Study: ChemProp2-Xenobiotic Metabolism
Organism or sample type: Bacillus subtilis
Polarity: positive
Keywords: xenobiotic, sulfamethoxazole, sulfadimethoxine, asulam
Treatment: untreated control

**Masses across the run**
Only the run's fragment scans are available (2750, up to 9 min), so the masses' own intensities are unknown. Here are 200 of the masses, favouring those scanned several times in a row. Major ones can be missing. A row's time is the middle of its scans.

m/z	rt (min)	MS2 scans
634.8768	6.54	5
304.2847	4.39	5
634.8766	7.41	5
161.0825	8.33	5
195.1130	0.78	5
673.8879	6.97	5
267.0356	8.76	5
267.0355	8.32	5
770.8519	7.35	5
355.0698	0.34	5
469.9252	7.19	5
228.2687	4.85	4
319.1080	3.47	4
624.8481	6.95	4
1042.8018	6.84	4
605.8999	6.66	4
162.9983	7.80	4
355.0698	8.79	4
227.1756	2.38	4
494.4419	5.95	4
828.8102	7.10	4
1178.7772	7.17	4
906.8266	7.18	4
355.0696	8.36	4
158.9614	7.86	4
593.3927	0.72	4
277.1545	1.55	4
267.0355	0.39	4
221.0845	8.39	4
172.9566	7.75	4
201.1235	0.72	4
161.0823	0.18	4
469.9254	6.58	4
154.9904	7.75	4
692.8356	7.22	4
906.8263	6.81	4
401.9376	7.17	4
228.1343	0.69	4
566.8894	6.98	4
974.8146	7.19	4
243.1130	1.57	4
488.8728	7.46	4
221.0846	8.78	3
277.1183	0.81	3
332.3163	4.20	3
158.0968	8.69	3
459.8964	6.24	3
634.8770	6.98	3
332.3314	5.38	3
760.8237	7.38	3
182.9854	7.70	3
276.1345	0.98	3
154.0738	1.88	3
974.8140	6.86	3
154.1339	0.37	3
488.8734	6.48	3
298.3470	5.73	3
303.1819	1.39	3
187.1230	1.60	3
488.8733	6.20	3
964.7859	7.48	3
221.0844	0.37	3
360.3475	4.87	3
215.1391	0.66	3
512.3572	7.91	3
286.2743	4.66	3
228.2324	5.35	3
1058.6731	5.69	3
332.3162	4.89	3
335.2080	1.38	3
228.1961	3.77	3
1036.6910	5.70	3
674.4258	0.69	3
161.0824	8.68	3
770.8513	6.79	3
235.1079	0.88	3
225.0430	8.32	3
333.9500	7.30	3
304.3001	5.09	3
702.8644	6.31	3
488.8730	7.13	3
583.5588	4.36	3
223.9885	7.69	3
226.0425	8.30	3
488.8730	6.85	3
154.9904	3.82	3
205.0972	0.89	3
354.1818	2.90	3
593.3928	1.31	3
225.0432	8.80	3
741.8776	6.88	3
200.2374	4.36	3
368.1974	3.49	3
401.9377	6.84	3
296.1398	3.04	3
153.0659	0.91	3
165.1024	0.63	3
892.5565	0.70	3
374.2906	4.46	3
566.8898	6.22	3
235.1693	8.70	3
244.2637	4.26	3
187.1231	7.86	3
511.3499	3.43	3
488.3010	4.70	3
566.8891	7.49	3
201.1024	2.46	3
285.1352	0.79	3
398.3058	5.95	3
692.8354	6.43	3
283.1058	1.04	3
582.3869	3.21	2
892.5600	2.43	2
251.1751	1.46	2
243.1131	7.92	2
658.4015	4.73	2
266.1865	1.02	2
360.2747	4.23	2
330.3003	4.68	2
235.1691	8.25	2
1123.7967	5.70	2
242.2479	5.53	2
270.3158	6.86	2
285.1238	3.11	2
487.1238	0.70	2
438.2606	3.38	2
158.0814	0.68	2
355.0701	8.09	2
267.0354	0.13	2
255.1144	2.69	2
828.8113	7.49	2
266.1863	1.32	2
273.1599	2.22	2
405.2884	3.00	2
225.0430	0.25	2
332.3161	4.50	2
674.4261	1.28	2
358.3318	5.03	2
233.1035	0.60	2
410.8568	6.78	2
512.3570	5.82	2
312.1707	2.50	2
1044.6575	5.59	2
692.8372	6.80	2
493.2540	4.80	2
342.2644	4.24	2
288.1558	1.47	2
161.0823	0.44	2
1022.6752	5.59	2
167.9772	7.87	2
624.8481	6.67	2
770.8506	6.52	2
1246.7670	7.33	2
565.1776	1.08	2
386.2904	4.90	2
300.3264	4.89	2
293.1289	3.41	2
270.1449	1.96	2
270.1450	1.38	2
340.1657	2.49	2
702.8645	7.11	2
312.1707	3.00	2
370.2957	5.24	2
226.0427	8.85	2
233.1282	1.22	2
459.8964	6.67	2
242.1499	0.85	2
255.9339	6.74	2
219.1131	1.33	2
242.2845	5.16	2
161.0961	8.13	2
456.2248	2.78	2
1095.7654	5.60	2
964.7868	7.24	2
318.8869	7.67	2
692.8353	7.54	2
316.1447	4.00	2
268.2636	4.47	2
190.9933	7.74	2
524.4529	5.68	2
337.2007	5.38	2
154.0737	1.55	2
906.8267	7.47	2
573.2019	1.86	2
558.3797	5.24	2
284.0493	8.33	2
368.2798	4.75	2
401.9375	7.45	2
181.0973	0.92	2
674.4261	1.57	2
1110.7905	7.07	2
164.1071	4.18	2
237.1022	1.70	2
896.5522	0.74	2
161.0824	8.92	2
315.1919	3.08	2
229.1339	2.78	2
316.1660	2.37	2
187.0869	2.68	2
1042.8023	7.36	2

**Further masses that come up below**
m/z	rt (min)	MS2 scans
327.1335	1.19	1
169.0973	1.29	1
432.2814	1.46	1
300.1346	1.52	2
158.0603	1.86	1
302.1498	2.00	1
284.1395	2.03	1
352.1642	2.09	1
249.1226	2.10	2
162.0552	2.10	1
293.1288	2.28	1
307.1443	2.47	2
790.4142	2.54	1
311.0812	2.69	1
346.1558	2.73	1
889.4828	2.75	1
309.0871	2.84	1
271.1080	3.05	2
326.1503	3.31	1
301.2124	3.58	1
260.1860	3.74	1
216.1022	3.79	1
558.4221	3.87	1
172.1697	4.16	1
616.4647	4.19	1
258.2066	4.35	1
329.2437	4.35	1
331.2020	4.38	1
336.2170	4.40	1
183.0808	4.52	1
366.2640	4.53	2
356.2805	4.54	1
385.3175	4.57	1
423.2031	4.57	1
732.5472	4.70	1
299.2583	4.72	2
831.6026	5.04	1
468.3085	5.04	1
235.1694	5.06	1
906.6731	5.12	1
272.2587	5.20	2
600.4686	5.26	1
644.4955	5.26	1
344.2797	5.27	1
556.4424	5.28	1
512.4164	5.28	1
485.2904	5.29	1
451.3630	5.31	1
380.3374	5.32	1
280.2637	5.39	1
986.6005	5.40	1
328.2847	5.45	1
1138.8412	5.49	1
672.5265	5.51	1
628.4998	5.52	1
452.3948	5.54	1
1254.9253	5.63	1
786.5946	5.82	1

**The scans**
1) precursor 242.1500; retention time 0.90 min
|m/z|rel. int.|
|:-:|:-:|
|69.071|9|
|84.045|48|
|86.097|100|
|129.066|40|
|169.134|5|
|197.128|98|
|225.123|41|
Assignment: [M+H]+ of C11H19N3O3; a weak lead is CC(C)CC1NC(=O)C(CCC(N)=O)NC1=O or something close to it.
Fragment ions:
  m/z 69.071 C5H9+
  m/z 84.045 C4H6NO+
  m/z 86.097 C5H12N+
  m/z 129.066 C5H9N2O2+
  m/z 169.134 C9H17N2O+ (C2H3NO2 lost)
  m/z 197.128 C10H17N2O2+ (CH3NO lost)
  m/z 225.123 C11H17N2O3+ (NH3 lost)

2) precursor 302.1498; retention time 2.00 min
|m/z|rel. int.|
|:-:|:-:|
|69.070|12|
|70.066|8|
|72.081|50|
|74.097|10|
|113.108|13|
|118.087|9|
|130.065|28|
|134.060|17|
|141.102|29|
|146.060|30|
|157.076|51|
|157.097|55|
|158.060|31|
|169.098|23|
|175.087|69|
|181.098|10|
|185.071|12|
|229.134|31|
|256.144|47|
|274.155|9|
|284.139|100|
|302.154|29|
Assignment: [M+H]+ of C16H19N3O3; a weak lead is CC(C)C1NC(=O)C2CC3(O)c4ccccc4NC3N2C1=O or something close to it.
Fragment ions:
  m/z 69.070 C5H9+
  m/z 70.066 C4H8N+
  m/z 72.081 C4H10N+
  m/z 74.097 C4H12N+
  m/z 113.108 C6H13N2+
  m/z 118.087 C5H12NO2+
  m/z 130.065 C9H8N+
  m/z 134.060 C8H8NO+
  m/z 141.102 C7H13N2O+
  m/z 146.060 C9H8NO+
  m/z 157.076 C10H9N2+
  m/z 157.097 C7H13N2O2+
  m/z 158.060 C10H8NO+
  m/z 169.098 C8H13N2O2+
  m/z 175.087 C10H11N2O+
  m/z 181.098 C9H13N2O2+
  m/z 185.071 C11H9N2O+
  m/z 229.134 C14H17N2O+ (C2H3NO2 lost)
  m/z 256.144 C15H18N3O+ (CH2O2 lost)
  m/z 284.139 C16H18N3O2+ (H2O lost)
  m/z 302.154 C16H20N3O3+ precursor

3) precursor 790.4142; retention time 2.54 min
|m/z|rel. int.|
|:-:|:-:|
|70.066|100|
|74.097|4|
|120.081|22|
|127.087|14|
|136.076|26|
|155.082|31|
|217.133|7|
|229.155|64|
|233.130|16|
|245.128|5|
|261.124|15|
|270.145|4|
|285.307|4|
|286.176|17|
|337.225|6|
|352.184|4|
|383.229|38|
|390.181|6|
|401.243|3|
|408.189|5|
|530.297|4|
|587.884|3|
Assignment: [M+H]+ of C41H55N7O9; a weak lead is CCC(C)C(NC(=O)C1CCCN1C(=O)CNC(=O)C1CCCN1C(=O)C(Cc1ccccc1)NC(=O)C1CCCN1C(=O)C(N)Cc1ccc(O)cc1)C(=O)O or something close to it.
Fragment ions:
  m/z 70.066 C4H8N+
  m/z 120.081 C8H10N+
  m/z 127.087 C6H11N2O+
  m/z 136.076 C8H10NO+
  m/z 155.082 C7H11N2O2+
  m/z 217.133 C13H17N2O+
  m/z 229.155 C11H21N2O3+
  m/z 233.130 C13H17N2O2+
  m/z 245.128 C14H17N2O2+
  m/z 261.124 C14H17N2O3+
  m/z 286.176 C13H24N3O4+
  m/z 337.225 C17H29N4O3+
  m/z 390.181 C23H24N3O3+
  m/z 408.189 C18H26N5O6+

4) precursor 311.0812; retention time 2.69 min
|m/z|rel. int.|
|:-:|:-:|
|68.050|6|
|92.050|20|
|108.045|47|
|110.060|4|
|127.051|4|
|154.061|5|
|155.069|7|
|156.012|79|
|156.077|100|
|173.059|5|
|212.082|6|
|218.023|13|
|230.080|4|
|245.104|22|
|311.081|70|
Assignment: Neutral formula C12H14N4O4S ([M+H]+); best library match Sulfadimethoxine, SMILES COc1cc(NS(=O)(=O)c2ccc(N)cc2)nc(OC)n1. Could also be Sulfadoxine (COc1ncnc(NS(=O)(=O)c2ccc(N)cc2)c1OC). Compound class: Benzene and substituted derivatives.
Fragment ions:
  m/z 68.050 C4H6N+
  m/z 92.050 C6H6N+
  m/z 108.045 C6H6NO+
  m/z 110.060 C6H8NO+
  m/z 127.051 C5H7N2O2+
  m/z 154.061 C6H8N3O2+
  m/z 156.012 C6H6NO2S+
  m/z 156.077 C6H10N3O2+
  m/z 218.023 C6H8N3O4S+ (C6H7N lost)
  m/z 245.104 C12H13N4O2+ (H2O2S lost)
  m/z 311.081 C12H15N4O4S+ precursor

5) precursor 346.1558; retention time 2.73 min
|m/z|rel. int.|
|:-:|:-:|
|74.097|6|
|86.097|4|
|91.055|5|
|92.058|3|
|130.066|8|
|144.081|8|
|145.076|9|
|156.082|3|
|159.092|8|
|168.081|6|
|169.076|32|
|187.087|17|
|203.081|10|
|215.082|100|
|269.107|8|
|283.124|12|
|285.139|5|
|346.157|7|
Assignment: [M+H]+ of C21H19N3O2; best candidate, uncertain: O=C(O)C1Cc2c([nH]c3ccccc23)C(Cc2c[nH]c3ccccc23)N1.
Ranked candidates for C21H19N3O2 [M+H]+:
  64% O=C(O)C1Cc2c([nH]c3ccccc23)C(Cc2c[nH]c3ccccc23)N1
  4% O=C(O)C1Cc2c([nH]c3ccccc23)C(Cc2cc3ccccc3[nH]2)N1
  32% something else
Fragment ions:
  m/z 86.097 C5H12N+
  m/z 91.055 C7H7+
  m/z 130.066 C9H8N+
  m/z 144.081 C10H10N+
  m/z 145.076 C9H9N2+
  m/z 159.092 C10H11N2+
  m/z 168.081 C12H10N+
  m/z 169.076 C11H9N2+
  m/z 187.087 C11H11N2O+
  m/z 203.081 C11H11N2O2+
  m/z 215.082 C12H11N2O2+
  m/z 269.107 C19H13N2+ (C2H7NO2 lost)
  m/z 283.124 C20H15N2+ (CH5NO2 lost)
  m/z 285.139 C20H17N2+ (CH3NO2 lost)
  m/z 346.157 C21H20N3O2+ precursor

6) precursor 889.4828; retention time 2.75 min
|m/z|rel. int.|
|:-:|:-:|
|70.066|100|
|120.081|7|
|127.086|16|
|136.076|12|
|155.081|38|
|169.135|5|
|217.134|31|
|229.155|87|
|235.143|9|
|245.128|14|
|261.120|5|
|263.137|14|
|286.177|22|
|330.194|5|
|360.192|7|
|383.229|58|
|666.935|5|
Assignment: [M+H]+ of C46H64N8O10; a weak lead is CCC(C)C(NC(=O)C1CCCN1C(=O)CNC(=O)C1CCCN1C(=O)C(Cc1ccccc1)NC(=O)C1CCCN1C(=O)C(Cc1ccc(O)cc1)NC(=O)C(N)C(C)C)C(=O)O or something close to it.
Ranked candidates for C46H64N8O10 [M+H]+:
  23% CCC(C)C(NC(=O)C1CCCN1C(=O)CNC(=O)C1CCCN1C(=O)C(Cc1ccccc1)NC(=O)C1CCCN1C(=O)C(Cc1ccc(O)cc1)NC(=O)C(N)C(C)C)C(=O)O
  3% CCC(C)C(NC(=O)C1CCCN1C(=O)CNC(=O)C1CCCN1C(=O)C(Cc1ccccc1)NC(=O)C1CCCN1C(=O)C(NC(=O)C(N)Cc1ccc(O)cc1)C(C)C)C(=O)O (in silico)
  74% something else
Fragment ions:
  m/z 70.066 C4H8N+
  m/z 120.081 C8H10N+
  m/z 127.086 C6H11N2O+
  m/z 136.076 C8H10NO+
  m/z 155.081 C7H11N2O2+
  m/z 169.135 C9H17N2O+
  m/z 217.134 C13H17N2O+
  m/z 229.155 C11H21N2O3+
  m/z 235.143 C9H15N8+
  m/z 245.128 C14H17N2O2+
  m/z 261.120 C9H17N4O5+
  m/z 263.137 C10H15N8O+
  m/z 286.177 C13H24N3O4+
  m/z 330.194 C17H24N5O2+
  m/z 360.192 C19H26N3O4+
  m/z 383.229 C17H35O9+

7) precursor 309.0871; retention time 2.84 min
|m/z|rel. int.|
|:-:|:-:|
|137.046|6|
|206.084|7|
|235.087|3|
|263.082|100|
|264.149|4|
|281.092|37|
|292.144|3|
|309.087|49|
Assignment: Likely Flazin, O=C(O)c1cc2c([nH]c3ccccc32)c(-c2ccc(CO)o2)n1 (C17H12N2O4, [M+H]+).
Ranked candidates for C17H12N2O4 [M+H]+:
  76% Flazin, O=C(O)c1cc2c([nH]c3ccccc32)c(-c2ccc(CO)o2)n1
  24% something else
Fragment ions:
  m/z 263.082 C16H11N2O2+ (CH2O2 lost)
  m/z 281.092 C16H13N2O3+ (CO lost)
  m/z 309.087 C17H13N2O4+ precursor

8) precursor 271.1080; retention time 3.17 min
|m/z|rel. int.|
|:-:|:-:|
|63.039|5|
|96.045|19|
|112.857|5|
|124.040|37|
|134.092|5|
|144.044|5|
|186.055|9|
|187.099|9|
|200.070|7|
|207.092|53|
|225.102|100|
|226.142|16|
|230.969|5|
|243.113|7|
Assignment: Likely 3-phenyl-2-(pyridine-2-carbonylamino)propanoic acid, O=C(NC(Cc1ccccc1)C(=O)O)c1ccccn1 (C15H14N2O3, [M+H]+).
Ranked candidates for C15H14N2O3 [M+H]+:
  77% 3-phenyl-2-(pyridine-2-carbonylamino)propanoic acid, O=C(NC(Cc1ccccc1)C(=O)O)c1ccccn1
  23% something else
Fragment ions:
  m/z 96.045 C5H6NO+
  m/z 124.040 C6H6NO2+
  m/z 144.044 C9H6NO+
  m/z 186.055 C11H8NO2+ (C4H7NO lost)
  m/z 207.092 C14H11N2+ (CH2O2 + H2O lost)
  m/z 225.102 C14H13N2O+ (CH2O2 lost)
  m/z 243.113 C14H15N2O2+ (CO lost)

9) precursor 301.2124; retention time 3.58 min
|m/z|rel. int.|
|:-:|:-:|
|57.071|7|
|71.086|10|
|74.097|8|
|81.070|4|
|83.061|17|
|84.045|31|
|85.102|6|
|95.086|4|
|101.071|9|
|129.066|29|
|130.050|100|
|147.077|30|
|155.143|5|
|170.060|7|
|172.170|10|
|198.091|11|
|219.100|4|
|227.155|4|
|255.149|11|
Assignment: [M+H]+, C15H28N2O4, CCCCCCCCCC(=O)NC(CCC(N)=O)C(=O)O, Gln-C10:0 [level 2].
Fragment ions:
  m/z 57.071 C4H9+ (piece *CCCC)
  m/z 71.086 C5H11+ (piece *CCCCC)
  m/z 81.070 C6H9+
  m/z 83.061 C4H7N2+
  m/z 84.045 C4H6NO+
  m/z 85.102 C6H13+ (piece *CCCCCC)
  m/z 95.086 C7H11+
  m/z 101.071 C4H9N2O+
  m/z 129.066 C5H9N2O2+
  m/z 130.050 C5H8NO3+ (piece *C(CCC(N)=O)C(=O)O)
  m/z 147.077 C5H11N2O3+ (piece *NC(CCC(N)=O)C(=O)O)
  m/z 155.143 C10H19O+ (piece *C(=O)CCCCCCCCC)
  m/z 172.170 C10H22NO+ (piece *NC(=O)CCCCCCCCC)

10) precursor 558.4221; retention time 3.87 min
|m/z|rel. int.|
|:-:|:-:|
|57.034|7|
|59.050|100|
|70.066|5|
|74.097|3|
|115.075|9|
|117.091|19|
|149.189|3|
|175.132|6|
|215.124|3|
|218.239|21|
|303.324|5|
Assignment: PPG (9), CC(O)COC(C)COC(C)COC(C)COC(C)COC(C)COC(C)COC(C)COC(C)CO; C27H56O10, [M+NH4]+. No standard was run. Likely class: Organooxygen compounds.
Ranked candidates for C27H56O10 [M+NH4]+:
  95% PPG (9), CC(O)COC(C)COC(C)COC(C)COC(C)COC(C)COC(C)COC(C)COC(C)CO
  5% something else
Fragment ions:
  m/z 57.034 C3H5O+
  m/z 59.050 C3H7O+
  m/z 115.075 C6H11O2+
  m/z 117.091 C6H13O2+

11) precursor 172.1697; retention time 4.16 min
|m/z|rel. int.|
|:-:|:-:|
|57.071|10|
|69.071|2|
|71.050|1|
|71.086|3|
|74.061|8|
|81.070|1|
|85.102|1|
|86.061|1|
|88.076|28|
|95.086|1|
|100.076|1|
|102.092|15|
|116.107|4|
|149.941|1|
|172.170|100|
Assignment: Likely Decanamide, CCCCCCCCCC(N)=O (C10H21NO, [M+H]+). Likely class: Fatty Acyls.
Ranked candidates for C10H21NO [M+H]+:
  74% Decanamide, CCCCCCCCCC(N)=O
  26% something else
Fragment ions:
  m/z 57.071 C4H9+ (piece *CCCC)
  m/z 69.071 C5H9+
  m/z 71.050 C4H7O+
  m/z 71.086 C5H11+ (piece *CCCCC)
  m/z 74.061 C3H8NO+ (C7H14 lost)
  m/z 85.102 C6H13+ (piece *CCCCCC)
  m/z 88.076 C4H10NO+ (piece *CCCC(N)=O)
  m/z 100.076 C5H10NO+ (piece *CCCCC(N)=O)
  m/z 102.092 C5H12NO+ (piece *CCCCC(N)=O)
  m/z 116.107 C6H14NO+ (piece *CCCCCC(N)=O)
  m/z 172.170 C10H22NO+ precursor

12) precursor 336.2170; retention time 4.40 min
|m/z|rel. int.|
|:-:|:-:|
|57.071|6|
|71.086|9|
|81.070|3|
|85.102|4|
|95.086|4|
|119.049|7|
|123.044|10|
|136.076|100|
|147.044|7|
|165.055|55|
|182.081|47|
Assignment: [M+H]+ of C10:0 N-Acyl Tyrosine (C19H29NO4); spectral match. CCCCCCCCCC(=O)NC(Cc1ccc(O)cc1)C(=O)O.
Fragment ions:
  m/z 57.071 C4H9+ (piece *CCCC)
  m/z 71.086 C5H11+ (piece *CCCCC)
  m/z 81.070 C6H9+
  m/z 85.102 C6H13+ (piece *CCCCCC)
  m/z 95.086 C7H11+
  m/z 119.049 C8H7O+
  m/z 123.044 C7H7O2+
  m/z 136.076 C8H10NO+ tyrosine immonium
  m/z 147.044 C9H7O2+
  m/z 165.055 C9H9O3+ (piece *C(Cc1ccc(O)cc1)C(=O)O)
  m/z 182.081 C9H12NO3+ (piece *NC(Cc1ccc(O)cc1)C(=O)O)

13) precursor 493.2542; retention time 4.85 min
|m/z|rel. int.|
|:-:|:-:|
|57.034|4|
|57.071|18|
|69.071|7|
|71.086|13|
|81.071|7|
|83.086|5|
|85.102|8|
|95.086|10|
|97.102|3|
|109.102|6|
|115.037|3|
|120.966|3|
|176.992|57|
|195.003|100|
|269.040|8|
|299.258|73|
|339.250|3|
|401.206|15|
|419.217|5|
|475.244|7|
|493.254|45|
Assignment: [M+Na]+ of LPG 15:0, C21H43O9P.
Fragment ions:
  m/z 57.034 C3H5O+
  m/z 57.071 C4H9+
  m/z 69.071 C5H9+
  m/z 71.086 C5H11+
  m/z 81.071 C6H9+
  m/z 83.086 C6H11+
  m/z 85.102 C6H13+
  m/z 95.086 C7H11+
  m/z 109.102 C8H13+
  m/z 176.992 C3H7NaO5P+
  m/z 195.003 C3H9NaO6P+
  m/z 269.040 C6H15NaO8P+
  m/z 299.258 C18H35O3+
  m/z 401.206 C18H35NaO6P+ (C3H8O3 lost)
  m/z 419.217 C18H37NaO7P+ (C3H6O2 lost)
  m/z 475.244 C21H41NaO8P+ (H2O lost)
  m/z 493.254 C21H43NaO9P+ precursor

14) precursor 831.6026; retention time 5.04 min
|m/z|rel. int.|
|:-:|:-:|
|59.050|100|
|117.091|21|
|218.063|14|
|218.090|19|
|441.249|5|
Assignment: Likely CC(O)COC(C)COC(C)COC(C)COC(C)COC(C)COC(C)COC(C)COC(C)COC(C)COC(C)COC(C)COC(C)COC(C)CO (C42H86O15, [M+H]+). Likely class: Organooxygen compounds. A better scan would help confirm this.
Ranked candidates for C42H86O15 [M+H]+:
  74% CC(O)COC(C)COC(C)COC(C)COC(C)COC(C)COC(C)COC(C)COC(C)COC(C)COC(C)COC(C)COC(C)COC(C)CO
  26% something else
Fragment ions:
  m/z 59.050 C3H7O+
  m/z 117.091 C6H13O2+
  m/z 441.249 C23H37O8+

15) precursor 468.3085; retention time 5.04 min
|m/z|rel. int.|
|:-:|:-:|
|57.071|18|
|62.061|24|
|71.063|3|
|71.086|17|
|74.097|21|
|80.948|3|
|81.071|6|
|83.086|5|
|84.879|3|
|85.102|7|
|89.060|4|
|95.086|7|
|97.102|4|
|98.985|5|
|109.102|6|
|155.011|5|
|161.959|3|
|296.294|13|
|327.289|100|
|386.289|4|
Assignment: Level 3: LPE 17:0 | C22H46NO7P | [M+H]+. Branching and the place of the chain on the backbone are not determined.
Fragment ions:
  m/z 57.071 C4H9+
  m/z 62.061 C2H8NO+
  m/z 71.086 C5H11+
  m/z 74.097 C4H12N+
  m/z 81.071 C6H9+
  m/z 83.086 C6H11+
  m/z 85.102 C6H13+
  m/z 95.086 C7H11+
  m/z 97.102 C7H13+
  m/z 98.985 H4O4P+
  m/z 109.102 C8H13+
  m/z 155.011 C3H8O5P+
  m/z 327.289 C20H39O3+

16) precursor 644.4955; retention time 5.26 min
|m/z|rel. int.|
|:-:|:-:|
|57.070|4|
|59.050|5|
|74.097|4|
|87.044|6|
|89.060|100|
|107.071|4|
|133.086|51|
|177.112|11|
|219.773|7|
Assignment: [M+NH4]+ of C32H66O11; a weak lead is CCCCCCCCCCCCOCCOCCOCCOCCOCCOCCOCCOCCOCCOCCO or something close to it. Likely class: Organooxygen compounds.
Fragment ions:
  m/z 57.070 C4H9+
  m/z 59.050 C3H7O+
  m/z 87.044 C4H7O2+
  m/z 89.060 C4H9O2+
  m/z 107.071 C4H11O3+
  m/z 133.086 C6H13O3+
  m/z 177.112 C8H17O4+

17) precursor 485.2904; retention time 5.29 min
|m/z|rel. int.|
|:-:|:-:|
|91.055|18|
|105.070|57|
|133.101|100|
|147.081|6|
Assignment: [M+H]+ of C29H40O6; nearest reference CCCc1ccc(C2OC(C(O)CO)C3OC(c4ccc(CCC)cc4)OC(CCC)C3O2)cc1, or a close isomer.
Fragment ions:
  m/z 91.055 C7H7+
  m/z 105.070 C8H9+
  m/z 133.101 C10H13+
  m/z 147.081 C10H11O+

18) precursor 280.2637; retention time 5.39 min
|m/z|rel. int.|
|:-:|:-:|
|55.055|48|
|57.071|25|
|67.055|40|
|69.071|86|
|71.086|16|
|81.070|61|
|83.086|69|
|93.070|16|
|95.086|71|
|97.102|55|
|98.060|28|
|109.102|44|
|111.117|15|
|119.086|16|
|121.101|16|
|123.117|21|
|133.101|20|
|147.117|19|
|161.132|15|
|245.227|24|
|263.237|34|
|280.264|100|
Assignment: Tentatively the lipid FA 18:2 amide (C18H33NO, [M+H]+).
Fragment ions:
  m/z 55.055 C4H7+
  m/z 57.071 C4H9+
  m/z 67.055 C5H7+
  m/z 69.071 C5H9+
  m/z 71.086 C5H11+
  m/z 81.070 C6H9+
  m/z 83.086 C6H11+
  m/z 93.070 C7H9+
  m/z 95.086 C7H11+
  m/z 97.102 C7H13+
  m/z 98.060 C5H8NO+
  m/z 109.102 C8H13+
  m/z 111.117 C8H15+
  m/z 119.086 C9H11+
  m/z 121.101 C9H13+
  m/z 123.117 C9H15+
  m/z 133.101 C10H13+
  m/z 147.117 C11H15+
  m/z 245.227 C18H29+ (H2O + NH3 lost)
  m/z 263.237 C18H31O+ (NH3 lost)
  m/z 280.264 C18H34NO+ precursor

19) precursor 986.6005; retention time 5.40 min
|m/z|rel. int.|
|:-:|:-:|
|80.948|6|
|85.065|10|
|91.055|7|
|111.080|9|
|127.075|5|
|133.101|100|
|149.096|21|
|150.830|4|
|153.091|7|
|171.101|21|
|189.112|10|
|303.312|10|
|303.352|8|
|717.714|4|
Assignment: Likely CCCc1ccc(C2OC(C(O)CO)C3OC(c4ccc(CCC)cc4)OC(CCC)C3O2)cc1 (C29H40O6, [2M+NH4]+). Another ion of the same compound would help confirm this.
Fragment ions:
  m/z 85.065 C5H9O+
  m/z 91.055 C7H7+ benzyl/tropylium
  m/z 111.080 C7H11O+
  m/z 127.075 C7H11O2+
  m/z 133.101 C10H13+
  m/z 149.096 C10H13O+
  m/z 153.091 C9H13O2+
  m/z 171.101 C9H15O3+
  m/z 189.112 C9H17O4+

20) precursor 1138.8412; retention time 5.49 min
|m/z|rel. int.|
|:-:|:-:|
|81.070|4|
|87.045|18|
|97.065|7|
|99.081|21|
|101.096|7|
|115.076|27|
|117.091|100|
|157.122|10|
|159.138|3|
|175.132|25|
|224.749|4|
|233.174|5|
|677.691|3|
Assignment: [M+NH4]+ of C57H116O20; best candidate, uncertain: CC(O)COC(C)COC(C)COC(C)COC(C)COC(C)COC(C)COC(C)COC(C)COC(C)COC(C)COC(C)COC(C)COC(C)COC(C)COC(C)COC(C)COC(C)COC(C)CO.
Ranked candidates for C57H116O20 [M+NH4]+:
  61% CC(O)COC(C)COC(C)COC(C)COC(C)COC(C)COC(C)COC(C)COC(C)COC(C)COC(C)COC(C)COC(C)COC(C)COC(C)COC(C)COC(C)COC(C)COC(C)CO
  39% something else
Fragment ions:
  m/z 87.045 C4H7O2+
  m/z 97.065 C6H9O+
  m/z 99.081 C6H11O+
  m/z 101.096 C6H13O+
  m/z 115.076 C6H11O2+
  m/z 117.091 C6H13O2+
  m/z 157.122 C9H17O2+
  m/z 175.132 C9H19O3+

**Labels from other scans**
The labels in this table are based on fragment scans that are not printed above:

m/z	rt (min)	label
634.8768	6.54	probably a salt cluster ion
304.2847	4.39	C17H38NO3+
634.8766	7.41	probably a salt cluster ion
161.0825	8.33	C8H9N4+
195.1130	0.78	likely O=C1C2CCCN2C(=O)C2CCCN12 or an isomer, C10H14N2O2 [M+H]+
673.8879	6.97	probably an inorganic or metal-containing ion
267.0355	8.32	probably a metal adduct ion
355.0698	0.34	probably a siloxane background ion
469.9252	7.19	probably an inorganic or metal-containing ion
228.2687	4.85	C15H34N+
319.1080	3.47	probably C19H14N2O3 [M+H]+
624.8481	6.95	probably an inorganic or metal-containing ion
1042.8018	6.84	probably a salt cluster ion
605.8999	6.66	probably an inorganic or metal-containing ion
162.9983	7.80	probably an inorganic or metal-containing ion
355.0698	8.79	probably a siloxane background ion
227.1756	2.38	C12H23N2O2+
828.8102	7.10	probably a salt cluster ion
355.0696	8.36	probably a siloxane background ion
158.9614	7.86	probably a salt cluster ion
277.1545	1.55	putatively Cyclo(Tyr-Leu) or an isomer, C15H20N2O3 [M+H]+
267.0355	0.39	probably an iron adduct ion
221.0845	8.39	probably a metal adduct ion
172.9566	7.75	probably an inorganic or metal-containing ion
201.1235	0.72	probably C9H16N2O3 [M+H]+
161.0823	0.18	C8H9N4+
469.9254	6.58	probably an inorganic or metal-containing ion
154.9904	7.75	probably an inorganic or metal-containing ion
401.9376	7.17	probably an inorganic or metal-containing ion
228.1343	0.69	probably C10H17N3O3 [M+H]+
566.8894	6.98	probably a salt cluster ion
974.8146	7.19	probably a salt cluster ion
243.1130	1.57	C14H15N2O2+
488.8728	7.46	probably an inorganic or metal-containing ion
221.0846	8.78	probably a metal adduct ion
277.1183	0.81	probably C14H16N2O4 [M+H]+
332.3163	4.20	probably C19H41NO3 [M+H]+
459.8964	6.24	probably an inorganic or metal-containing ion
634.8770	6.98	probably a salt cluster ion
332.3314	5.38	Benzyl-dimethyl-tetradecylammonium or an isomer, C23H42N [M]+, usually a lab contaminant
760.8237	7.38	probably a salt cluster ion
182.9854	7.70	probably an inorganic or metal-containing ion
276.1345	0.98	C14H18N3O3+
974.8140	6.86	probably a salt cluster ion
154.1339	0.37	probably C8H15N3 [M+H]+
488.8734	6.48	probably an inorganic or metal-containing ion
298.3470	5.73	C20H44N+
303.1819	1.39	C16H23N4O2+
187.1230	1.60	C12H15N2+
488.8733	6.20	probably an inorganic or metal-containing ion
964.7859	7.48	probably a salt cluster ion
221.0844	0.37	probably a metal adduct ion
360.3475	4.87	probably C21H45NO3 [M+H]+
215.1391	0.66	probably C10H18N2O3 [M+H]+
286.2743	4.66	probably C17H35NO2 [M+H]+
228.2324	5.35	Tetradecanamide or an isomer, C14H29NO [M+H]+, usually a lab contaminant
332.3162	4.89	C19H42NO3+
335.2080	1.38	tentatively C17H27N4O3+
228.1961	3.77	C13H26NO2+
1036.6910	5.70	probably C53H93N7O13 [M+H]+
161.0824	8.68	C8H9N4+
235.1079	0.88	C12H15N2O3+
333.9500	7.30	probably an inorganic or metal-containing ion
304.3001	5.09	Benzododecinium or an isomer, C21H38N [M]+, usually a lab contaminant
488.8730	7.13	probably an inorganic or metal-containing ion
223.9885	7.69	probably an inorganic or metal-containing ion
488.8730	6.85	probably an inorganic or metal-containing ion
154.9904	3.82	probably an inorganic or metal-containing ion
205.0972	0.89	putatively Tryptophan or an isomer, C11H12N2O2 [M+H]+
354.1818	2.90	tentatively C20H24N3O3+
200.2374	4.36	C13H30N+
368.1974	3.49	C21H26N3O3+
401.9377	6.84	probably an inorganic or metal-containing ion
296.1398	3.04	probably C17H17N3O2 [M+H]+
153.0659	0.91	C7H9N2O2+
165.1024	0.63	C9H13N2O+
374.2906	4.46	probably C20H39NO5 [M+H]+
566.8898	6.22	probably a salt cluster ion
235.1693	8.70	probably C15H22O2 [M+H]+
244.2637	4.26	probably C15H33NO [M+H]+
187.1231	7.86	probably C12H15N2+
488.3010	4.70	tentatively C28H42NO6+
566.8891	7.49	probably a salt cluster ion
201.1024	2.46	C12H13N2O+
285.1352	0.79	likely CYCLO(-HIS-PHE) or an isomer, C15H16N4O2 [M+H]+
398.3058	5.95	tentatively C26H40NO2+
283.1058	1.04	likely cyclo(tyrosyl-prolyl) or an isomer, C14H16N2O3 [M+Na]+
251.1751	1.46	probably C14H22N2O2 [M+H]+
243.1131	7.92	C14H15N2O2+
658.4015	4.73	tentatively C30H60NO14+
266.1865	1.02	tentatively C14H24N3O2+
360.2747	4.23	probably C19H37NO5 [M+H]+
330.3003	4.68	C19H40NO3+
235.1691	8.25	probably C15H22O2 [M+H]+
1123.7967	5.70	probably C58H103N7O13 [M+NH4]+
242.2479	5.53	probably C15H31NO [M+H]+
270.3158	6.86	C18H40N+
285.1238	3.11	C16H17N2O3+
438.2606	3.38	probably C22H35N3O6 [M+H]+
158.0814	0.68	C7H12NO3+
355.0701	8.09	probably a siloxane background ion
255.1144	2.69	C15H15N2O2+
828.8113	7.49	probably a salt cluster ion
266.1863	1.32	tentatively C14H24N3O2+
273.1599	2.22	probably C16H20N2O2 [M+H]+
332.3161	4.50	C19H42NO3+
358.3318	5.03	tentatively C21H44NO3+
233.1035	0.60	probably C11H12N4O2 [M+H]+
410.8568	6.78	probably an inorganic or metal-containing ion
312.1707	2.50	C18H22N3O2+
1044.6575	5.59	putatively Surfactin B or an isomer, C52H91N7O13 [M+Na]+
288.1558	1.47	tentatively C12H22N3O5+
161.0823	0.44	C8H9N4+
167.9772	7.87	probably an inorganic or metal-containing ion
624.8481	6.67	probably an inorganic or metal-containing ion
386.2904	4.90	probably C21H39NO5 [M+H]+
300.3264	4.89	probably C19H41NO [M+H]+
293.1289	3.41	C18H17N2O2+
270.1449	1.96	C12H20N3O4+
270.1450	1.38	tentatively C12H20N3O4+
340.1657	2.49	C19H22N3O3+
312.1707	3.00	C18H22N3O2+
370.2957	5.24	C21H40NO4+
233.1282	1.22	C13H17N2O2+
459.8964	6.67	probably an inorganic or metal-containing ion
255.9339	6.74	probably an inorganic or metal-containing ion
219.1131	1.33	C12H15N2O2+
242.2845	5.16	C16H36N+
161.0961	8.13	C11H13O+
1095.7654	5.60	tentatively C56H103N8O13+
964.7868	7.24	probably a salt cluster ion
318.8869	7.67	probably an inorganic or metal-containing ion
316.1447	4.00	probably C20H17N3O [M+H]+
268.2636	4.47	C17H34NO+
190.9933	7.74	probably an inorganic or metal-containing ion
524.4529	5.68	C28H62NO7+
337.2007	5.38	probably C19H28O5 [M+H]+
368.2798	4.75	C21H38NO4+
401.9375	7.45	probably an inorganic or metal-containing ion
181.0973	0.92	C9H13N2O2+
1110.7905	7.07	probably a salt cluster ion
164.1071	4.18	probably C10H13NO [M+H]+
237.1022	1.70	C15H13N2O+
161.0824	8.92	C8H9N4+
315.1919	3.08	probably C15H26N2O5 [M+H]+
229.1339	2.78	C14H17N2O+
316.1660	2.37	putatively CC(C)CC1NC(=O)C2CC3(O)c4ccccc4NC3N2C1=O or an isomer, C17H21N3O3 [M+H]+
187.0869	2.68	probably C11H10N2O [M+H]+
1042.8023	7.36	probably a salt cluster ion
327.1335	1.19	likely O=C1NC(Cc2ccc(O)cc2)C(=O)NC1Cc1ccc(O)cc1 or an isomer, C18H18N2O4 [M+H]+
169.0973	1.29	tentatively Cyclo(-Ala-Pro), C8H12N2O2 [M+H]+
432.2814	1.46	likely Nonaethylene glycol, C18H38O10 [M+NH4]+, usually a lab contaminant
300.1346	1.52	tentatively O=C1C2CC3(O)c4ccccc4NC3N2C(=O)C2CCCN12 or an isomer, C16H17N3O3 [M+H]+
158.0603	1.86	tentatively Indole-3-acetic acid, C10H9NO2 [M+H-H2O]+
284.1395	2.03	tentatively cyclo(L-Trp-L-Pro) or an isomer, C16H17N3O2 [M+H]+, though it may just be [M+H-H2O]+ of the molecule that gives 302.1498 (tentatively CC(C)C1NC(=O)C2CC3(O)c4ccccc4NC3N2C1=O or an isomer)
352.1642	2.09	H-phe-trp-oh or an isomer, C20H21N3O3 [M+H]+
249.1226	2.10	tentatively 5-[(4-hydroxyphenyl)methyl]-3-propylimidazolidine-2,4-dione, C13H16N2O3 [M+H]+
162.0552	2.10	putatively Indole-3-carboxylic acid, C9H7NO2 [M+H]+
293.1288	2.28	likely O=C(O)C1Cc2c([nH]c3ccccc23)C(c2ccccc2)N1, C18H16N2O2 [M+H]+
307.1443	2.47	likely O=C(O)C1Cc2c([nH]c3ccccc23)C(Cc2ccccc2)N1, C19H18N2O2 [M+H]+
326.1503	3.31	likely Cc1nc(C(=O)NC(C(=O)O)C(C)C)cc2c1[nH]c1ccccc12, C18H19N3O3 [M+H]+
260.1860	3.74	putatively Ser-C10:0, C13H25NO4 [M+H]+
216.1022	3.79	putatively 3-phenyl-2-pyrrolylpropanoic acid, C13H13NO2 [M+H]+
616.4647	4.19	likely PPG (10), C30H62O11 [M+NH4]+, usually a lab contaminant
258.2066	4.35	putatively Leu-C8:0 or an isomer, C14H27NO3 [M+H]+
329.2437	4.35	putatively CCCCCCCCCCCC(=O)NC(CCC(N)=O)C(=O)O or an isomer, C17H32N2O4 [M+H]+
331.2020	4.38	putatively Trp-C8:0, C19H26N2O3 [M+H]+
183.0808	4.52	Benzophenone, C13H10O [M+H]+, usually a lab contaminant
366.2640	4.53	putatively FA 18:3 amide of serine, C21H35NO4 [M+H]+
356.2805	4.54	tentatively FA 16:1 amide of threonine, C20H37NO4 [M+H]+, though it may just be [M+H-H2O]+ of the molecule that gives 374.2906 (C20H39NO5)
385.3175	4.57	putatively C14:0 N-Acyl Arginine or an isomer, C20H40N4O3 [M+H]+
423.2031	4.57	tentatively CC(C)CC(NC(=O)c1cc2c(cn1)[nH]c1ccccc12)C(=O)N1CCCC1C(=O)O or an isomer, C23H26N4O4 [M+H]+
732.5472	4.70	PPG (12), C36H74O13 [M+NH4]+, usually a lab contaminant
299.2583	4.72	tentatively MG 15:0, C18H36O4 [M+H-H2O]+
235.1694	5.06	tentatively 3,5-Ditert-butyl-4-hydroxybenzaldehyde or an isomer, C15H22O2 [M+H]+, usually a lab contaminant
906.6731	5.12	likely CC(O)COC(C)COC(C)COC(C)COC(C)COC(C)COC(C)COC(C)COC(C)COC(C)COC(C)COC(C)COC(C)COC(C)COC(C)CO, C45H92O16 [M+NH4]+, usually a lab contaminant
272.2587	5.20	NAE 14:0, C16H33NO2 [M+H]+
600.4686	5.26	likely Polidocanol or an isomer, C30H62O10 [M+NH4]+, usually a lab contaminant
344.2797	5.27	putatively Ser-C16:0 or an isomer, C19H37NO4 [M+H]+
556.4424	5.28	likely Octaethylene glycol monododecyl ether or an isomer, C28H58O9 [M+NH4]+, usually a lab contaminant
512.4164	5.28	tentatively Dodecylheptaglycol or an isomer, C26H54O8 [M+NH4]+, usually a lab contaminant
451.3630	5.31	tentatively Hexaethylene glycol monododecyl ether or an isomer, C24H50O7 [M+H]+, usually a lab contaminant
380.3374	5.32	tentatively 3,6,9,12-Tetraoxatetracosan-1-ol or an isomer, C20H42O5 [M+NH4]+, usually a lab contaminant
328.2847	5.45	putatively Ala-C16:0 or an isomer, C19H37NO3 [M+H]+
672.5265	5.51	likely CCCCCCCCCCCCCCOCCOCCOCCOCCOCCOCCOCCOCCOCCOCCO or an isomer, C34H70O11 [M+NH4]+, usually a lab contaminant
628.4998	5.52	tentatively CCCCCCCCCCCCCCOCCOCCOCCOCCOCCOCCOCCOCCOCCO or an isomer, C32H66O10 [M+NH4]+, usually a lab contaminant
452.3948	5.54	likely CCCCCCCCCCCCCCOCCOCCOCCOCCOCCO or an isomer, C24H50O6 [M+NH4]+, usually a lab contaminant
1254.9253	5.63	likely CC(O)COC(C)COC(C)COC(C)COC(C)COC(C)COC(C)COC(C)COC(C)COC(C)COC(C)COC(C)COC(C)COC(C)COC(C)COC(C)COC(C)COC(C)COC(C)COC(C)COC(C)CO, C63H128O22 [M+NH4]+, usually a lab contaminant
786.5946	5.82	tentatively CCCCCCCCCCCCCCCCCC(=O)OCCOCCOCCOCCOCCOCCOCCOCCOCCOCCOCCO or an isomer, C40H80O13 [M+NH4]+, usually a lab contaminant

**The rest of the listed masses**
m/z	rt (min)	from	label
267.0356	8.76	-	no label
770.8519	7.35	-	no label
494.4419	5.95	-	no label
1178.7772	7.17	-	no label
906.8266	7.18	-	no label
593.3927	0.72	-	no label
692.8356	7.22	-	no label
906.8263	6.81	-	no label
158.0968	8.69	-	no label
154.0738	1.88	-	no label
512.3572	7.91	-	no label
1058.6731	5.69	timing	probably [M+Na]+ of the molecule that gives 1036.6910 (C53H93N7O13)
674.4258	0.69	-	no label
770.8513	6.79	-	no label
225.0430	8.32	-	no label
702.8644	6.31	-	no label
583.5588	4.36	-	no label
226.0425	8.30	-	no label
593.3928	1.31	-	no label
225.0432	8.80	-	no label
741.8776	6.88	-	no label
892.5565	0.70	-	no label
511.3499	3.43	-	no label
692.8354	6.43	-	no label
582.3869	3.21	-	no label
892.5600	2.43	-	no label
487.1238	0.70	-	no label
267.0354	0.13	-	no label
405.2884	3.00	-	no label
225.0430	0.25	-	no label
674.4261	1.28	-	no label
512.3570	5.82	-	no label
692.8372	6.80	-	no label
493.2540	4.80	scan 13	LPG 15:0, C21H43O9P [M+Na]+
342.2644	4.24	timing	probably [M+H-H2O]+ of the molecule that gives 360.2747 (C19H37NO5)
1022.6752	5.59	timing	probably [M+H]+ of the molecule that gives 1044.6575 (putatively Surfactin B or an isomer)
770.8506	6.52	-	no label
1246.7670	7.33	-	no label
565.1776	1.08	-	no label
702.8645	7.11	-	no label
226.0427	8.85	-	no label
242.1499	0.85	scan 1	tentatively CC(C)CC1NC(=O)C(CCC(N)=O)NC1=O or an isomer, C11H19N3O3 [M+H]+
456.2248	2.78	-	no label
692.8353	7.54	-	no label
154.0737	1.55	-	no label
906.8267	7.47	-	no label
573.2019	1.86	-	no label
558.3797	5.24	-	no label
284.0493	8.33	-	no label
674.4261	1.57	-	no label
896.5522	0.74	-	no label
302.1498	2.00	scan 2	tentatively CC(C)C1NC(=O)C2CC3(O)c4ccccc4NC3N2C1=O or an isomer, C16H19N3O3 [M+H]+
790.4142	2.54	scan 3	tentatively CCC(C)C(NC(=O)C1CCCN1C(=O)CNC(=O)C1CCCN1C(=O)C(Cc1ccccc1)NC(=O)C1CCCN1C(=O)C(N)Cc1ccc(O)cc1)C(=O)O or an isomer, C41H55N7O9 [M+H]+
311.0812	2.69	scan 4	putatively Sulfadimethoxine or an isomer, C12H14N4O4S [M+H]+, often an added standard
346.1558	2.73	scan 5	tentatively O=C(O)C1Cc2c([nH]c3ccccc23)C(Cc2c[nH]c3ccccc23)N1, C21H19N3O2 [M+H]+
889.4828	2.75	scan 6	tentatively CCC(C)C(NC(=O)C1CCCN1C(=O)CNC(=O)C1CCCN1C(=O)C(Cc1ccccc1)NC(=O)C1CCCN1C(=O)C(Cc1ccc(O)cc1)NC(=O)C(N)C(C)C)C(=O)O or an isomer, C46H64N8O10 [M+H]+
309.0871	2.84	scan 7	likely Flazin, C17H12N2O4 [M+H]+
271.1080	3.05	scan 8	likely 3-phenyl-2-(pyridine-2-carbonylamino)propanoic acid, C15H14N2O3 [M+H]+
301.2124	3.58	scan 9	putatively Gln-C10:0, C15H28N2O4 [M+H]+
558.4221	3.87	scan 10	PPG (9), C27H56O10 [M+NH4]+, usually a lab contaminant
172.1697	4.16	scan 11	likely Decanamide, C10H21NO [M+H]+
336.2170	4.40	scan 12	putatively C10:0 N-Acyl Tyrosine, C19H29NO4 [M+H]+
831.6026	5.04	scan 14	likely CC(O)COC(C)COC(C)COC(C)COC(C)COC(C)COC(C)COC(C)COC(C)COC(C)COC(C)COC(C)COC(C)COC(C)CO, C42H86O15 [M+H]+, usually a lab contaminant
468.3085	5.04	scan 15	LPE 17:0, C22H46NO7P [M+H]+
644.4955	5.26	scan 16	tentatively CCCCCCCCCCCCOCCOCCOCCOCCOCCOCCOCCOCCOCCOCCO or an isomer, C32H66O11 [M+NH4]+, usually a lab contaminant
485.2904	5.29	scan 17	tentatively CCCc1ccc(C2OC(C(O)CO)C3OC(c4ccc(CCC)cc4)OC(CCC)C3O2)cc1 or an isomer, C29H40O6 [M+H]+
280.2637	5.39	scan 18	tentatively FA 18:2 amide, C18H33NO [M+H]+
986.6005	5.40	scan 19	likely CCCc1ccc(C2OC(C(O)CO)C3OC(c4ccc(CCC)cc4)OC(CCC)C3O2)cc1, C29H40O6 [2M+NH4]+
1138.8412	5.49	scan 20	tentatively CC(O)COC(C)COC(C)COC(C)COC(C)COC(C)COC(C)COC(C)COC(C)COC(C)COC(C)COC(C)COC(C)COC(C)COC(C)COC(C)COC(C)COC(C)COC(C)CO, C57H116O20 [M+NH4]+, usually a lab contaminant

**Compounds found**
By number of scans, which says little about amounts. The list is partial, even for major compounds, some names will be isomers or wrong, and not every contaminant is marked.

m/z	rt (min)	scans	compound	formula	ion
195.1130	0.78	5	likely O=C1C2CCCN2C(=O)C2CCCN12 or an isomer	C10H14N2O2	[M+H]+
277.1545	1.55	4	putatively Cyclo(Tyr-Leu) or an isomer	C15H20N2O3	[M+H]+
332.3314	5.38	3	Benzyl-dimethyl-tetradecylammonium or an isomer, usually a lab contaminant	C23H42N	[M]+
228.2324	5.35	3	Tetradecanamide or an isomer, usually a lab contaminant	C14H29NO	[M+H]+
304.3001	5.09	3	Benzododecinium or an isomer, usually a lab contaminant	C21H38N	[M]+
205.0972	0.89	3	putatively Tryptophan or an isomer	C11H12N2O2	[M+H]+
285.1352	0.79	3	likely CYCLO(-HIS-PHE) or an isomer	C15H16N4O2	[M+H]+
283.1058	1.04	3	likely cyclo(tyrosyl-prolyl) or an isomer	C14H16N2O3	[M+Na]+
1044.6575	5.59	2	putatively Surfactin B or an isomer	C52H91N7O13	[M+Na]+
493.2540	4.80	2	LPG 15:0	C21H43O9P	[M+Na]+
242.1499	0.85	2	tentatively CC(C)CC1NC(=O)C(CCC(N)=O)NC1=O or an isomer	C11H19N3O3	[M+H]+
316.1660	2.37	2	putatively CC(C)CC1NC(=O)C2CC3(O)c4ccccc4NC3N2C1=O or an isomer	C17H21N3O3	[M+H]+
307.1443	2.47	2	likely O=C(O)C1Cc2c([nH]c3ccccc23)C(Cc2ccccc2)N1	C19H18N2O2	[M+H]+
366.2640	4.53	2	putatively FA 18:3 amide of serine	C21H35NO4	[M+H]+
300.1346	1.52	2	tentatively O=C1C2CC3(O)c4ccccc4NC3N2C(=O)C2CCCN12 or an isomer	C16H17N3O3	[M+H]+
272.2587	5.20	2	NAE 14:0	C16H33NO2	[M+H]+
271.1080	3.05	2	likely 3-phenyl-2-(pyridine-2-carbonylamino)propanoic acid	C15H14N2O3	[M+H]+
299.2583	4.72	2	tentatively MG 15:0	C18H36O4	[M+H-H2O]+
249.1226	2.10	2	tentatively 5-[(4-hydroxyphenyl)methyl]-3-propylimidazolidine-2,4-dione	C13H16N2O3	[M+H]+
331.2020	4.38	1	putatively Trp-C8:0	C19H26N2O3	[M+H]+
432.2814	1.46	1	likely Nonaethylene glycol, usually a lab contaminant	C18H38O10	[M+NH4]+
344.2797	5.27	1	putatively Ser-C16:0 or an isomer	C19H37NO4	[M+H]+
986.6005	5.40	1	likely CCCc1ccc(C2OC(C(O)CO)C3OC(c4ccc(CCC)cc4)OC(CCC)C3O2)cc1	C29H40O6	[2M+NH4]+
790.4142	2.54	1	tentatively CCC(C)C(NC(=O)C1CCCN1C(=O)CNC(=O)C1CCCN1C(=O)C(Cc1ccccc1)NC(=O)C1CCCN1C(=O)C(N)Cc1ccc(O)cc1)C(=O)O or an isomer	C41H55N7O9	[M+H]+
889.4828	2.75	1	tentatively CCC(C)C(NC(=O)C1CCCN1C(=O)CNC(=O)C1CCCN1C(=O)C(Cc1ccccc1)NC(=O)C1CCCN1C(=O)C(Cc1ccc(O)cc1)NC(=O)C(N)C(C)C)C(=O)O or an isomer	C46H64N8O10	[M+H]+
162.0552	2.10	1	putatively Indole-3-carboxylic acid	C9H7NO2	[M+H]+
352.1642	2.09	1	H-phe-trp-oh or an isomer	C20H21N3O3	[M+H]+
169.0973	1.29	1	tentatively Cyclo(-Ala-Pro)	C8H12N2O2	[M+H]+
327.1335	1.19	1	likely O=C1NC(Cc2ccc(O)cc2)C(=O)NC1Cc1ccc(O)cc1 or an isomer	C18H18N2O4	[M+H]+
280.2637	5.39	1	tentatively FA 18:2 amide	C18H33NO	[M+H]+
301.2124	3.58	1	putatively Gln-C10:0	C15H28N2O4	[M+H]+
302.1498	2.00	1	tentatively CC(C)C1NC(=O)C2CC3(O)c4ccccc4NC3N2C1=O or an isomer	C16H19N3O3	[M+H]+
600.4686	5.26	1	likely Polidocanol or an isomer, usually a lab contaminant	C30H62O10	[M+NH4]+
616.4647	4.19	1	likely PPG (10), usually a lab contaminant	C30H62O11	[M+NH4]+
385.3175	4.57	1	putatively C14:0 N-Acyl Arginine or an isomer	C20H40N4O3	[M+H]+
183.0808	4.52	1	Benzophenone, usually a lab contaminant	C13H10O	[M+H]+
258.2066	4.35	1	putatively Leu-C8:0 or an isomer	C14H27NO3	[M+H]+
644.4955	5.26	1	tentatively CCCCCCCCCCCCOCCOCCOCCOCCOCCOCCOCCOCCOCCOCCO or an isomer, usually a lab contaminant	C32H66O11	[M+NH4]+
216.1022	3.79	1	putatively 3-phenyl-2-pyrrolylpropanoic acid	C13H13NO2	[M+H]+
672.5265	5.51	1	likely CCCCCCCCCCCCCCOCCOCCOCCOCCOCCOCCOCCOCCOCCOCCO or an isomer, usually a lab contaminant	C34H70O11	[M+NH4]+
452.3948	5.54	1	likely CCCCCCCCCCCCCCOCCOCCOCCOCCOCCO or an isomer, usually a lab contaminant	C24H50O6	[M+NH4]+
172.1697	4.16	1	likely Decanamide	C10H21NO	[M+H]+
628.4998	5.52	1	tentatively CCCCCCCCCCCCCCOCCOCCOCCOCCOCCOCCOCCOCCOCCO or an isomer, usually a lab contaminant	C32H66O10	[M+NH4]+
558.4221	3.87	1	PPG (9), usually a lab contaminant	C27H56O10	[M+NH4]+
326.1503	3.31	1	likely Cc1nc(C(=O)NC(C(=O)O)C(C)C)cc2c1[nH]c1ccccc12	C18H19N3O3	[M+H]+
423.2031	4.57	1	tentatively CC(C)CC(NC(=O)c1cc2c(cn1)[nH]c1ccccc12)C(=O)N1CCCC1C(=O)O or an isomer	C23H26N4O4	[M+H]+
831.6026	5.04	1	likely CC(O)COC(C)COC(C)COC(C)COC(C)COC(C)COC(C)COC(C)COC(C)COC(C)COC(C)COC(C)COC(C)COC(C)CO, usually a lab contaminant	C42H86O15	[M+H]+
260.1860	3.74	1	putatively Ser-C10:0	C13H25NO4	[M+H]+
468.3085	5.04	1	LPE 17:0	C22H46NO7P	[M+H]+
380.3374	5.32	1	tentatively 3,6,9,12-Tetraoxatetracosan-1-ol or an isomer, usually a lab contaminant	C20H42O5	[M+NH4]+
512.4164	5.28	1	tentatively Dodecylheptaglycol or an isomer, usually a lab contaminant	C26H54O8	[M+NH4]+
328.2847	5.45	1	putatively Ala-C16:0 or an isomer	C19H37NO3	[M+H]+
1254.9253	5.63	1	likely CC(O)COC(C)COC(C)COC(C)COC(C)COC(C)COC(C)COC(C)COC(C)COC(C)COC(C)COC(C)COC(C)COC(C)COC(C)COC(C)COC(C)COC(C)COC(C)COC(C)COC(C)CO, usually a lab contaminant	C63H128O22	[M+NH4]+
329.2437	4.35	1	putatively CCCCCCCCCCCC(=O)NC(CCC(N)=O)C(=O)O or an isomer	C17H32N2O4	[M+H]+
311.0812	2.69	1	putatively Sulfadimethoxine or an isomer, often an added standard	C12H14N4O4S	[M+H]+
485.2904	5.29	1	tentatively CCCc1ccc(C2OC(C(O)CO)C3OC(c4ccc(CCC)cc4)OC(CCC)C3O2)cc1 or an isomer	C29H40O6	[M+H]+
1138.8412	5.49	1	tentatively CC(O)COC(C)COC(C)COC(C)COC(C)COC(C)COC(C)COC(C)COC(C)COC(C)COC(C)COC(C)COC(C)COC(C)COC(C)COC(C)COC(C)COC(C)COC(C)CO, usually a lab contaminant	C57H116O20	[M+NH4]+
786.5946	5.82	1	tentatively CCCCCCCCCCCCCCCCCC(=O)OCCOCCOCCOCCOCCOCCOCCOCCOCCOCCOCCO or an isomer, usually a lab contaminant	C40H80O13	[M+NH4]+
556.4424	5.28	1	likely Octaethylene glycol monododecyl ether or an isomer, usually a lab contaminant	C28H58O9	[M+NH4]+
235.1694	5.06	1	tentatively 3,5-Ditert-butyl-4-hydroxybenzaldehyde or an isomer, usually a lab contaminant	C15H22O2	[M+H]+
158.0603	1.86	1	tentatively Indole-3-acetic acid	C10H9NO2	[M+H-H2O]+
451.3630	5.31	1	tentatively Hexaethylene glycol monododecyl ether or an isomer, usually a lab contaminant	C24H50O7	[M+H]+
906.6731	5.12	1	likely CC(O)COC(C)COC(C)COC(C)COC(C)COC(C)COC(C)COC(C)COC(C)COC(C)COC(C)COC(C)COC(C)COC(C)COC(C)CO, usually a lab contaminant	C45H92O16	[M+NH4]+
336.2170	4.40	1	putatively C10:0 N-Acyl Tyrosine	C19H29NO4	[M+H]+
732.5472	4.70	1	PPG (12), usually a lab contaminant	C36H74O13	[M+NH4]+
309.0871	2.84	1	likely Flazin	C17H12N2O4	[M+H]+
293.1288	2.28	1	likely O=C(O)C1Cc2c([nH]c3ccccc23)C(c2ccccc2)N1	C18H16N2O2	[M+H]+
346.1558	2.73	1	tentatively O=C(O)C1Cc2c([nH]c3ccccc23)C(Cc2c[nH]c3ccccc23)N1	C21H19N3O2	[M+H]+